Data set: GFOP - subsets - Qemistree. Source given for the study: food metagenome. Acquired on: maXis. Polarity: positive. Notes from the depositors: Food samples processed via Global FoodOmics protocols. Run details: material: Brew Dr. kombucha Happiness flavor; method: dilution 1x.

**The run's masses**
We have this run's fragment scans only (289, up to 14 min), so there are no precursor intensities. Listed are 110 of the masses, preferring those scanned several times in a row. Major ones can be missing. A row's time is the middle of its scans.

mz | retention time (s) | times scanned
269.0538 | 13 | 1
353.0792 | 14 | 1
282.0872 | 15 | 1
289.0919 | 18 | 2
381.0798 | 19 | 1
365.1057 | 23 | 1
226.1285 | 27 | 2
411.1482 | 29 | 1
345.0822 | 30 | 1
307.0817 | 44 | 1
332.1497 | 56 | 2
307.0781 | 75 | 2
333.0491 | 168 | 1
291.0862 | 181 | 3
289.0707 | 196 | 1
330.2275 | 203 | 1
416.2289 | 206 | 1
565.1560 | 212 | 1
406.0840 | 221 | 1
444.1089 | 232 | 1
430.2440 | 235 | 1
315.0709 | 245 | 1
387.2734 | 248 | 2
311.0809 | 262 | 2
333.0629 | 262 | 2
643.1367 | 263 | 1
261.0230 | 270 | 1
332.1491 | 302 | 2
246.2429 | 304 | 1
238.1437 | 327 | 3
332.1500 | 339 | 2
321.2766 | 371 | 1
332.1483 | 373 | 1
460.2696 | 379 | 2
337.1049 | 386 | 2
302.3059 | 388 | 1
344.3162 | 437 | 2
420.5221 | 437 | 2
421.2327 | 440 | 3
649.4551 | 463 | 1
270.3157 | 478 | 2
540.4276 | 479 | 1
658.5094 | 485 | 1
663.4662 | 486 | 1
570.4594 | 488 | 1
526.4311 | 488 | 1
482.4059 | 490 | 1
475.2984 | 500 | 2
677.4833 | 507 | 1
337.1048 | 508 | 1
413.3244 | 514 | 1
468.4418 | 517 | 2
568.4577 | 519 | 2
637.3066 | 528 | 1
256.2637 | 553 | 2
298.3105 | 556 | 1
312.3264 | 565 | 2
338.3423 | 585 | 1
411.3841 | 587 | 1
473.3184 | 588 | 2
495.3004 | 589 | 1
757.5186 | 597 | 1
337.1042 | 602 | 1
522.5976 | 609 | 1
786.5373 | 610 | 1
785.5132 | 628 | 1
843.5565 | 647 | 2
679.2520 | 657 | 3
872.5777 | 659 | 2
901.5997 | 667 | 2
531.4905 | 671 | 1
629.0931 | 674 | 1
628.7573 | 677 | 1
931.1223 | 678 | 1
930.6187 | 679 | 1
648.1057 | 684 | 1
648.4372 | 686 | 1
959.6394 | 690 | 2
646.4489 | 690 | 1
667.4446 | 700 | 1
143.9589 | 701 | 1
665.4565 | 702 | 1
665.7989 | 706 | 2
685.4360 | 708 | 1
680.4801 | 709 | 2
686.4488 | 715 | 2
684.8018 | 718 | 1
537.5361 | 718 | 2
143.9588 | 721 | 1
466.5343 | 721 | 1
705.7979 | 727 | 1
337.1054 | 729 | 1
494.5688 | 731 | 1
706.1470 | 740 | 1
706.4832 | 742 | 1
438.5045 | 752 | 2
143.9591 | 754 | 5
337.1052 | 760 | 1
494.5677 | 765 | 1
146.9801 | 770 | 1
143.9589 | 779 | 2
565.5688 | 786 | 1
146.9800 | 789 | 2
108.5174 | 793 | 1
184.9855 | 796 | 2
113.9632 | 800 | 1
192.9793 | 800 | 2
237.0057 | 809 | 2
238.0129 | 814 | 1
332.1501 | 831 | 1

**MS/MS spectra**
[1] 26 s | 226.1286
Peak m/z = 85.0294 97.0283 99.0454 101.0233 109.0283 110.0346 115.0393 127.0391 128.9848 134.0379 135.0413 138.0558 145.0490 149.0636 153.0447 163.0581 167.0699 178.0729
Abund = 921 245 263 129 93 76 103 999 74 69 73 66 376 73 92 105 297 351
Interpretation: Ion C8H20NO6+, likely [M+NH4]+ of C8H16O6; structure open. Estimated probability 0.95.
Ranked candidates for C8H16O6 [M+NH4]+:
Eleutheroside C, CCOC1OC(CO)C(O)C(O)C1O, p=0.45
Ethyl beta-d-galactofuranoside, CCOC1OC(C(O)CO)C(O)C1O, p=0.13
none of these, p=0.42
Fragment ions:
m/z 85.0294 C4H5O2+
m/z 97.0283 C5H5O2+
m/z 101.0233 C4H5O3+
m/z 109.0283 C6H5O2+
m/z 115.0393 C5H7O3+
m/z 127.0391 C6H7O3+
m/z 145.0490 C6H9O4+

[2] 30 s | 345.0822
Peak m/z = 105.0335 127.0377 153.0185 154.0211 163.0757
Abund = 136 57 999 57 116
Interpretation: [M+H]+ of C14H16O10; a weak lead is Theogallin, O=C(OC1CC(O)(C(=O)O)CC(O)C1O)c1cc(O)c(O)c(O)c1 or something close to it. Estimated probability 0.63.
Ranked candidates:
Theogallin, O=C(OC1CC(O)(C(=O)O)CC(O)C1O)c1cc(O)c(O)c(O)c1 as [M+H]+, p=0.47
4-O-Galloylquinic acid, O=C(OC1C(O)CC(O)(C(=O)O)CC1O)c1cc(O)c(O)c(O)c1 as [M+H]+, p=0.15
O=C(OC1(C(=O)O)CC(O)C(O)C(O)C1)c1cc(O)c(O)c(O)c1 as [M+H]+, p=0.08
O=C(OCC1OC(O)(CO)C(O)C(O)C1O)c1cc(O)c(O)c(O)c1 as [M+H-H2O]+, p=0.05
none of these, p=0.25
Fragment ions:
m/z 105.0335 C7H5O+
m/z 153.0185 C7H5O4+ (C7H12O6 lost)
m/z 163.0757 C10H11O2+ (C4H6O8 lost)

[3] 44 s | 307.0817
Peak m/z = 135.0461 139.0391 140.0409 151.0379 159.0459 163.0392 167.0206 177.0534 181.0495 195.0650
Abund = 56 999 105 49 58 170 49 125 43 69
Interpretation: Neutral formula C15H14O7 ([M+H]+); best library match Epigallocatechin, SMILES Oc1cc(O)c2c(c1)OC(c1cc(O)c(O)c(O)c1)C(O)C2.
Fragment ions:
m/z 139.0391 C7H7O3+ (C8H8O4 lost)
m/z 151.0379 C8H7O3+ (C7H8O4 lost)
m/z 163.0392 C9H7O3+ (C6H8O4 lost)
m/z 177.0534 C10H9O3+ (C5H6O4 lost)
m/z 181.0495 C9H9O4+ (C6H6O3 lost)
m/z 195.0650 C10H11O4+ (C5H4O3 lost)

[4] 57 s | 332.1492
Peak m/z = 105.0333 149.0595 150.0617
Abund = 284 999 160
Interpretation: [M+NH4]+ of C18H18O5; probably Diethylene glycol dibenzoate, O=C(OCCOCCOC(=O)c1ccccc1)c1ccccc1 or a near isomer. Estimated probability 0.89. Likely class: Benzene and substituted derivatives.
Ranked candidates for C18H18O5 [M+NH4]+:
Diethylene glycol dibenzoate, O=C(OCCOCCOC(=O)c1ccccc1)c1ccccc1, p=0.49
none of these, p=0.51
Fragment ions:
m/z 105.0333 C7H5O+
m/z 149.0595 C9H9O2+ (C9H13NO3 lost)

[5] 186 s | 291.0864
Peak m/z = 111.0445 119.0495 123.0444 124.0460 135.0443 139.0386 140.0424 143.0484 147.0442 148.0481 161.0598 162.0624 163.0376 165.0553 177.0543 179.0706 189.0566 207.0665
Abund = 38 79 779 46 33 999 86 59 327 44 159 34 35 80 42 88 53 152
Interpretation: Level 2: epicatechin | C15H14O6 | [M+H]+ | Oc1cc(O)c2c(c1)OC(c1ccc(O)c(O)c1)C(O)C2 The spectrum does not separate it from 3`,4,4`,5,7-Pentahydroxyflavan (Oc1cc(O)c2c(c1)OC(c1ccc(O)c(O)c1)CC2O).
Fragment ions:
m/z 111.0445 C6H7O2+ (C9H8O4 lost)
m/z 119.0495 C8H7O+ (C7H8O5 lost)
m/z 123.0444 C7H7O2+ (C8H8O4 lost)
m/z 135.0443 C8H7O2+ (C7H8O4 lost)
m/z 139.0386 C7H7O3+ (C8H8O3 lost)
m/z 143.0484 C10H7O+ (C5H8O5 lost)
m/z 147.0442 C9H7O2+ (C6H8O4 lost)
m/z 161.0598 C10H9O2+ (C5H6O4 lost)
m/z 165.0553 C9H9O3+ (C6H6O3 lost)
m/z 177.0543 C10H9O3+ (C5H6O3 lost)
m/z 179.0706 C10H11O3+ (C5H4O3 lost)
m/z 207.0665 C11H11O4+ (C4H4O2 lost)

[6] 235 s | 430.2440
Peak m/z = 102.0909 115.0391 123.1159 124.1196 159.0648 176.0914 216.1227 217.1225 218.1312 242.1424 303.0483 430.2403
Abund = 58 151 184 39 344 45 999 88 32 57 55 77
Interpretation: Likely COC(=O)CCC(=O)OCCN1C(C)(C)CC(OC(=O)CCC(=O)OC)CC1(C)C (C21H35NO8, [M+H]+). Estimated probability 0.78.
Ranked candidates for C21H35NO8 [M+H]+:
COC(=O)CCC(=O)OCCN1C(C)(C)CC(OC(=O)CCC(=O)OC)CC1(C)C, p=0.78
none of these, p=0.22
Fragment ions:
m/z 102.0909 C5H12NO+
m/z 115.0391 C5H7O3+
m/z 123.1159 C9H15+
m/z 159.0648 C7H11O4+
m/z 176.0914 C7H14NO4+
m/z 216.1227 C10H18NO4+
m/z 217.1225 C14H17O2+
m/z 430.2403 C21H36NO8+ precursor

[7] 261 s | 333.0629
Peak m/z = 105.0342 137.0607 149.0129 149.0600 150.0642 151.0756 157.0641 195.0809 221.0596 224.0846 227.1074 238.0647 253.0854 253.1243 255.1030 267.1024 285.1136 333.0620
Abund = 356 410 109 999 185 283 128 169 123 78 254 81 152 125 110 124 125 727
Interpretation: Likely Sulfadimethoxine, COc1cc(NS(=O)(=O)c2ccc(N)cc2)nc(OC)n1 (C12H14N4O4S, [M+Na]+). Estimated probability 0.74. Likely class: Benzene and substituted derivatives. This ion alone may not settle the call.
Fragment ions:
m/z 105.0342 C7H5O+
m/z 137.0607 C8H9O2+ (C4H5N4NaO2S lost)
m/z 149.0600 C9H9O2+ (C3H5N4NaO2S lost)
m/z 151.0756 C9H11O2+ (C3H3N4NaO2S lost)
m/z 224.0846 C10H14N3OS+ (C2NNaO3 lost)
m/z 238.0647 C10H12N3O2S+ (C2H2NNaO2 lost)
m/z 333.0620 C12H14N4NaO4S+ precursor

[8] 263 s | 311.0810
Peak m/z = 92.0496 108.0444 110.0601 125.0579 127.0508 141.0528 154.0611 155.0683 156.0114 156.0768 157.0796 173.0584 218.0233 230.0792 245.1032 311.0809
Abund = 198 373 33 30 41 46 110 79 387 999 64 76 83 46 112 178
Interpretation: Elutes with scan 7, and the two masses fit one molecule, C12H14N4O4S, as [M+Na]+ there and [M+H]+ here. Likely Sulfadimethoxine, COc1cc(NS(=O)(=O)c2ccc(N)cc2)nc(OC)n1 (C12H14N4O4S, [M+H]+). Estimated probability 0.79. Likely class: Benzene and substituted derivatives.
Ranked candidates for C12H14N4O4S [M+H]+:
Sulfadimethoxine, COc1cc(NS(=O)(=O)c2ccc(N)cc2)nc(OC)n1, p=0.79
sulphamoprine, COc1cc(OC)nc(NS(=O)(=O)c2ccc(N)cc2)n1, p=0.09
Sulfadoxine, COc1ncnc(NS(=O)(=O)c2ccc(N)cc2)c1OC, p=0.05
none of these, p=0.07
Fragment ions:
m/z 92.0496 C6H6N+
m/z 108.0444 C6H6NO+
m/z 127.0508 C5H7N2O2+ (C7H8N2O2S lost)
m/z 154.0611 C6H8N3O2+ (C6H7NO2S lost)
m/z 156.0114 C6H6NO2S+ (C6H9N3O2 lost)
m/z 156.0768 C6H10N3O2+ (C6H5NO2S lost)
m/z 218.0233 C6H8N3O4S+ (C6H7N lost)
m/z 245.1032 C12H13N4O2+ (H2O2S lost)
m/z 311.0809 C12H15N4O4S+ precursor

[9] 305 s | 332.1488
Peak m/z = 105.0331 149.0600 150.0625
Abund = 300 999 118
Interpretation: [M+NH4]+ of C18H18O5; probably Diethylene glycol dibenzoate, O=C(OCCOCCOC(=O)c1ccccc1)c1ccccc1 or a near isomer. Estimated probability 0.89.
Ranked candidates for C18H18O5 [M+NH4]+:
Diethylene glycol dibenzoate, O=C(OCCOCCOC(=O)c1ccccc1)c1ccccc1, p=0.49
none of these, p=0.51
Fragment ions:
m/z 105.0331 C7H5O+
m/z 149.0600 C9H9O2+ (C9H13NO3 lost)

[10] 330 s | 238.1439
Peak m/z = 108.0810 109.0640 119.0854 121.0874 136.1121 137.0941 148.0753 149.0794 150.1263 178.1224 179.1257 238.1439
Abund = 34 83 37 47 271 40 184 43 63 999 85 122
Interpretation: Ion C13H20NO3+, likely [M+H]+ of C13H19NO3; structure open. Estimated probability 0.88.
Fragment ions:
m/z 109.0640 C7H9O+ (C6H11NO2 lost)
m/z 136.1121 C9H14N+ (C4H6O3 lost)
m/z 148.0753 C9H10NO+ (C4H10O2 lost)
m/z 178.1224 C11H16NO+ (C2H4O2 lost)
m/z 238.1439 C13H20NO3+ precursor

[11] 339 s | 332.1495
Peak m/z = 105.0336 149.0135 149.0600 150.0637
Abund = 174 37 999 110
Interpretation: [M+NH4]+ of C18H18O5; probably Diethylene glycol dibenzoate, O=C(OCCOCCOC(=O)c1ccccc1)c1ccccc1 or a near isomer. Estimated probability 0.89.
Ranked candidates for C18H18O5 [M+NH4]+:
Diethylene glycol dibenzoate, O=C(OCCOCCOC(=O)c1ccccc1)c1ccccc1, p=0.49
none of these, p=0.51
Fragment ions:
m/z 105.0336 C7H5O+
m/z 149.0600 C9H9O2+ (C9H13NO3 lost)

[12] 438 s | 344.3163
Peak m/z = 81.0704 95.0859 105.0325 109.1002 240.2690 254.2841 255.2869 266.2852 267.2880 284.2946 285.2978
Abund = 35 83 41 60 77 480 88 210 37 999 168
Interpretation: A weak lead: Cer 20:0;O2, C20H41NO3, [M+H]+. Estimated probability 0.62.
Fragment ions:
m/z 95.0859 C7H11+
m/z 109.1002 C8H13+
m/z 240.2690 C16H34N+ (C4H8O3 lost)
m/z 254.2841 C17H36N+ (C3H6O3 lost)
m/z 266.2852 C18H36N+ (C2H6O3 lost)
m/z 284.2946 C18H38NO+ (C2H4O2 lost)

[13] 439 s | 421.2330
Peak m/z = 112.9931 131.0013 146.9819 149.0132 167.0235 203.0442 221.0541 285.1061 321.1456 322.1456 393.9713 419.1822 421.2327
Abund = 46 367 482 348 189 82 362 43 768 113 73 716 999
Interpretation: Best structure, with high confidence: Tri(butoxyethyl)phosphate, CCCCOCCOP(=O)(OCCOCCCC)OCCOCCCC (C18H39O7P, [M+Na]+). Estimated probability 0.91.
Ranked candidates for C18H39O7P [M+Na]+:
Tri(butoxyethyl)phosphate, CCCCOCCOP(=O)(OCCOCCCC)OCCOCCCC, p=0.91
none of these, p=0.09
Fragment ions:
m/z 146.9819 C2H5NaO4P+
m/z 203.0442 C6H13NaO4P+
m/z 221.0541 C6H15NaO5P+
m/z 321.1456 C12H27NaO6P+ (C6H12O lost)
m/z 421.2327 C18H39NaO7P+ precursor

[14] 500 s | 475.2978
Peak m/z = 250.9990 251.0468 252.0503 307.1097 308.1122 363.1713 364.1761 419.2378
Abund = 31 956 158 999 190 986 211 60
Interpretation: Ion C28H44O4P+, likely [M+H]+ of C28H43O4P; structure open. Estimated probability 0.90.
Fragment ions:
m/z 251.0468 C12H12O4P+
m/z 307.1097 C16H20O4P+ (C12H24 lost)
m/z 363.1713 C20H28O4P+ (C8H16 lost)

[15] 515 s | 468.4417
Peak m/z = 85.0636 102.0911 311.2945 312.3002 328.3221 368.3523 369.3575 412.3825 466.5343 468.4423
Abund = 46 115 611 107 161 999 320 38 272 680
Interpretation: [M+H]+ of C29H57NO3; a weak lead is CCCCCCCCCCCCCCCCCC(=O)OCCN1C(C)(C)CC(O)CC1(C)C or something close to it. Estimated probability 0.62.
Fragment ions:
m/z 102.0911 C5H12NO+
m/z 311.2945 C20H39O2+ (C9H19NO lost)
m/z 328.3221 C20H42NO2+ (C9H16O lost)
m/z 368.3523 C23H46NO2+ (C6H12O lost)
m/z 468.4423 C29H58NO3+ precursor

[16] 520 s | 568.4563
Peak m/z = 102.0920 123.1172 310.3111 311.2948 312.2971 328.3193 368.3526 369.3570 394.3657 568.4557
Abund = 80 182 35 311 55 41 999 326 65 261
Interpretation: Ion C33H62NO6+, likely [M+H]+ of C33H61NO6; structure open. Estimated probability 0.85.
Ranked candidates for C33H61NO6 [M+H]+:
CCCCCCCCCCCCCCCCCC(=O)OCCN1C(C)(C)CC(OC(=O)CCC(=O)O)CC1(C)C (in silico), p=0.21
none of these, p=0.79
Fragment ions:
m/z 102.0920 C5H12NO+
m/z 123.1172 C9H15+
m/z 311.2948 C20H39O2+
m/z 328.3193 C20H42NO2+
m/z 368.3526 C23H46NO2+
m/z 394.3657 C25H48NO2+ (C8H14O4 lost)
m/z 568.4557 C33H62NO6+ precursor

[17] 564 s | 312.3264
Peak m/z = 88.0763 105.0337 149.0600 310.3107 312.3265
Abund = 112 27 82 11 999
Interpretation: Ion C20H42NO+, likely [M+H]+ of C20H41NO; structure open. Estimated probability 0.92.
Ranked candidates for C20H41NO [M+H]+:
N-hexadecylbutanamide, CCCCCCCCCCCCCCCCNC(=O)CCC, p=0.06
4-hexadecylmorpholine, CCCCCCCCCCCCCCCCN1CCOCC1, p=0.04
N-hexadecyl-2-methylpropanamide, CCCCCCCCCCCCCCCCNC(=O)C(C)C, p=0.04
none of these, p=0.86
Fragment ions:
m/z 88.0763 C4H10NO+
m/z 312.3265 C20H42NO+ precursor

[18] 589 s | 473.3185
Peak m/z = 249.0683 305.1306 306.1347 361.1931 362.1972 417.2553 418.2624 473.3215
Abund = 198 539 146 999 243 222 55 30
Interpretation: Ion C29H46O3P+, likely [M+H]+ of C29H45O3P; structure open. Estimated probability 0.94.
Ranked candidates for C29H45O3P [M+H]+:
CC(C)(C)c1ccc(OP(C)(=O)Oc2ccc(C(C)(C)C)cc2C(C)(C)C)c(C(C)(C)C)c1, p=0.25
bis(2,4-ditert-butylphenyl) methyl phosphite, COP(Oc1ccc(C(C)(C)C)cc1C(C)(C)C)Oc1ccc(C(C)(C)C)cc1C(C)(C)C, p=0.14
Cc1cc(C(C)(C)C)c(OP(O)Oc2ccc(C(C)(C)C)cc2C(C)(C)C)c(C(C)(C)C)c1, p=0.11
none of these, p=0.50
Fragment ions:
m/z 305.1306 C17H22O3P+ (C12H24 lost)
m/z 361.1931 C21H30O3P+ (C8H16 lost)
m/z 417.2553 C25H38O3P+ (C4H8 lost)
m/z 473.3215 C29H46O3P+ precursor

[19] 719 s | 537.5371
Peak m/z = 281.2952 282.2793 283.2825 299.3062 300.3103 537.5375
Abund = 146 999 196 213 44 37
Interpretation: [M+H]+ of C34H68N2O2; a weak lead is N-[2-(hexadecanoylamino)ethyl]hexadecanamide, CCCCCCCCCCCCCCCC(=O)NCCNC(=O)CCCCCCCCCCCCCCC or something close to it. Estimated probability 0.68.
Fragment ions:
m/z 281.2952 C18H37N2+
m/z 282.2793 C18H36NO+
m/z 299.3062 C18H39N2O+
m/z 537.5375 C34H69N2O2+ precursor

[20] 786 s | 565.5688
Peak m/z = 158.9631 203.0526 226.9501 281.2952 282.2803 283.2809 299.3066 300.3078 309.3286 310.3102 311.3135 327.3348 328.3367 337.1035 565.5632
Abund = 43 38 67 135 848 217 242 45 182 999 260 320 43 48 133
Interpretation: [M+H]+ of C36H72N2O2; probably N-[2-(hexadecanoylamino)ethyl]octadecanamide, CCCCCCCCCCCCCCCCCC(=O)NCCNC(=O)CCCCCCCCCCCCCCC or a near isomer. Estimated probability 0.73.
Fragment ions:
m/z 281.2952 C18H37N2+
m/z 282.2803 C18H36NO+
m/z 299.3066 C18H39N2O+
m/z 310.3102 C20H40NO+
m/z 327.3348 C20H43N2O+
m/z 565.5632 C36H73N2O2+ precursor

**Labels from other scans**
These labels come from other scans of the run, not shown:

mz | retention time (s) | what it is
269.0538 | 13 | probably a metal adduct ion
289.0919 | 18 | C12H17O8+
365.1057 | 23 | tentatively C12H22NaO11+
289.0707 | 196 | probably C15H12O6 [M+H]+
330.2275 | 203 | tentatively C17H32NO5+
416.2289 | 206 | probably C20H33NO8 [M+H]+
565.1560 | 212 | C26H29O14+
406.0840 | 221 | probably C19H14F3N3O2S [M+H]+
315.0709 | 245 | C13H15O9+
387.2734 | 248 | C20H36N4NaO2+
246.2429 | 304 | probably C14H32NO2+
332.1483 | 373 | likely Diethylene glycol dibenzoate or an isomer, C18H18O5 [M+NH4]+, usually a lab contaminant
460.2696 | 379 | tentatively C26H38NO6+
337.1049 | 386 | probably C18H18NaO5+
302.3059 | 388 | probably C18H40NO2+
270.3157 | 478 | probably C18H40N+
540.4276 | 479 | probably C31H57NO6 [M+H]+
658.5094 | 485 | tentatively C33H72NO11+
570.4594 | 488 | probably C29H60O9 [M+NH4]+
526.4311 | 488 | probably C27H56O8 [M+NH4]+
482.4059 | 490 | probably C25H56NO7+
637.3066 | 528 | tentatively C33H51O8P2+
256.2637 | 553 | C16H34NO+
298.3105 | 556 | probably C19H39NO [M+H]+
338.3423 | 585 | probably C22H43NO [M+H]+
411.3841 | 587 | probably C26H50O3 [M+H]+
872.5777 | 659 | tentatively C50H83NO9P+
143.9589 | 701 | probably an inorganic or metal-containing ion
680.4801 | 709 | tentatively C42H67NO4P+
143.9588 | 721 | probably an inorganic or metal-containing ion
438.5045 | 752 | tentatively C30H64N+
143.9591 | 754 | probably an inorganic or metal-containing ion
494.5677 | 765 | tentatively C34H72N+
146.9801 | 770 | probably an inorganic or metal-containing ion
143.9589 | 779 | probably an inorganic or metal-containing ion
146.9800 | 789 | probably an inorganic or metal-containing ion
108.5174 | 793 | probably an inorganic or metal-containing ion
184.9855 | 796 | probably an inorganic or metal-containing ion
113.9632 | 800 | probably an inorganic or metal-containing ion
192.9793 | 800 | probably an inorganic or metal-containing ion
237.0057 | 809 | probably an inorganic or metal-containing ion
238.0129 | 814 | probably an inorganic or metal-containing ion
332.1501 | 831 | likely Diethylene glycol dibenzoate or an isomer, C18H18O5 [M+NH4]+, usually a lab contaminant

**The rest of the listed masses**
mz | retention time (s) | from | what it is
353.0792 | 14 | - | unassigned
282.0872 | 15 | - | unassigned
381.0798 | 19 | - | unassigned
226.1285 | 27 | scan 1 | probably C8H16O6 [M+NH4]+
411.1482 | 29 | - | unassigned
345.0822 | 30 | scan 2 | tentatively Theogallin or an isomer, C14H16O10 [M+H]+
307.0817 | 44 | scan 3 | putatively Epigallocatechin, C15H14O7 [M+H]+
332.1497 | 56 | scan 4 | likely Diethylene glycol dibenzoate or an isomer, C18H18O5 [M+NH4]+, usually a lab contaminant
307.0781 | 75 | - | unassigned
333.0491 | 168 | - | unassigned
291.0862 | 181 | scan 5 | putatively epicatechin or an isomer, C15H14O6 [M+H]+
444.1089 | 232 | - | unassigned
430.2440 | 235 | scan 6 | likely COC(=O)CCC(=O)OCCN1C(C)(C)CC(OC(=O)CCC(=O)OC)CC1(C)C, C21H35NO8 [M+H]+, usually a lab contaminant
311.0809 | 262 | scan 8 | likely Sulfadimethoxine, C12H14N4O4S [M+H]+, often an added standard
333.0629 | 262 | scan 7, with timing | probably [M+Na]+ of the molecule that gives 311.0809 (likely Sulfadimethoxine), often an added standard
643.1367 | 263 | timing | probably [2M+Na]+ of the molecule that gives 311.0809 (likely Sulfadimethoxine), often an added standard
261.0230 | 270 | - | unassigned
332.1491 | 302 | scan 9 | likely Diethylene glycol dibenzoate or an isomer, C18H18O5 [M+NH4]+, usually a lab contaminant
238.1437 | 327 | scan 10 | probably C13H19NO3 [M+H]+
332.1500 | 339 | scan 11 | likely Diethylene glycol dibenzoate or an isomer, C18H18O5 [M+NH4]+, usually a lab contaminant
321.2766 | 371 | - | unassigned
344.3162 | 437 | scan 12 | tentatively Cer 20:0;O2, C20H41NO3 [M+H]+
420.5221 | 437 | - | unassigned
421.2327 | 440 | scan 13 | Tri(butoxyethyl)phosphate, C18H39O7P [M+Na]+, usually a lab contaminant
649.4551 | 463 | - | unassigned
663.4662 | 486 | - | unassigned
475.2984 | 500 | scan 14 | probably C28H43O4P [M+H]+
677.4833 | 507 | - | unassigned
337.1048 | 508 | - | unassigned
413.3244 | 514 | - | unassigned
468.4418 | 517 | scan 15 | tentatively CCCCCCCCCCCCCCCCCC(=O)OCCN1C(C)(C)CC(O)CC1(C)C or an isomer, C29H57NO3 [M+H]+, usually a lab contaminant
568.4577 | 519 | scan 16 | probably C33H61NO6 [M+H]+
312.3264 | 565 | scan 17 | probably C20H41NO [M+H]+
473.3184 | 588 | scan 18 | probably C29H45O3P [M+H]+
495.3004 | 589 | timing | probably [M+Na]+ of the molecule that gives 473.3184 (C29H45O3P)
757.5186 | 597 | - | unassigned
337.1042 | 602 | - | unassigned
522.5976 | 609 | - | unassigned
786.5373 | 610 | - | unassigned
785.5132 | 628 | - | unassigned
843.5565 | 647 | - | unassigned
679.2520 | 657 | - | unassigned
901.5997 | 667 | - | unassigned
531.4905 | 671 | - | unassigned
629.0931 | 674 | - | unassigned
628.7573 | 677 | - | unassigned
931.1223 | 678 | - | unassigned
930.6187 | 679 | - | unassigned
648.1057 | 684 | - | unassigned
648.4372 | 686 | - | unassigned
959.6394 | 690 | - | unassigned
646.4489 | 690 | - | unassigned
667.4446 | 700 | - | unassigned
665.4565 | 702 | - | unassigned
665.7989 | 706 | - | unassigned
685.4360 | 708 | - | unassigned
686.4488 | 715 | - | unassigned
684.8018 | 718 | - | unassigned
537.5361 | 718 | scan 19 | tentatively N-[2-(hexadecanoylamino)ethyl]hexadecanamide or an isomer, C34H68N2O2 [M+H]+, usually a lab contaminant
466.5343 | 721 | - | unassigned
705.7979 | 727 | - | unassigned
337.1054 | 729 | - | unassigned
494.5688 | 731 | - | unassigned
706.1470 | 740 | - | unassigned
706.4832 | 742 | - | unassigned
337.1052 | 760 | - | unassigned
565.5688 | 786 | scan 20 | likely N-[2-(hexadecanoylamino)ethyl]octadecanamide or an isomer, C36H72N2O2 [M+H]+, usually a lab contaminant

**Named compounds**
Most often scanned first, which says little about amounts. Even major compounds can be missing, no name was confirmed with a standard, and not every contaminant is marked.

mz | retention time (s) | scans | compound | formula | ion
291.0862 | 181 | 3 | putatively epicatechin or an isomer | C15H14O6 | [M+H]+
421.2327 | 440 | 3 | Tri(butoxyethyl)phosphate, usually a lab contaminant | C18H39O7P | [M+Na]+
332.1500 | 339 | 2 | likely Diethylene glycol dibenzoate or an isomer, usually a lab contaminant | C18H18O5 | [M+NH4]+
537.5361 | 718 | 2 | tentatively N-[2-(hexadecanoylamino)ethyl]hexadecanamide or an isomer, usually a lab contaminant | C34H68N2O2 | [M+H]+
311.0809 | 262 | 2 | likely Sulfadimethoxine, often an added standard | C12H14N4O4S | [M+H]+
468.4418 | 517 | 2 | tentatively CCCCCCCCCCCCCCCCCC(=O)OCCN1C(C)(C)CC(O)CC1(C)C or an isomer, usually a lab contaminant | C29H57NO3 | [M+H]+
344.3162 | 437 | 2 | tentatively Cer 20:0;O2 | C20H41NO3 | [M+H]+
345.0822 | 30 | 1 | tentatively Theogallin or an isomer | C14H16O10 | [M+H]+
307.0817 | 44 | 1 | putatively Epigallocatechin | C15H14O7 | [M+H]+
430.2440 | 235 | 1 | likely COC(=O)CCC(=O)OCCN1C(C)(C)CC(OC(=O)CCC(=O)OC)CC1(C)C, usually a lab contaminant | C21H35NO8 | [M+H]+
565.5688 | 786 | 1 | likely N-[2-(hexadecanoylamino)ethyl]octadecanamide or an isomer, usually a lab contaminant | C36H72N2O2 | [M+H]+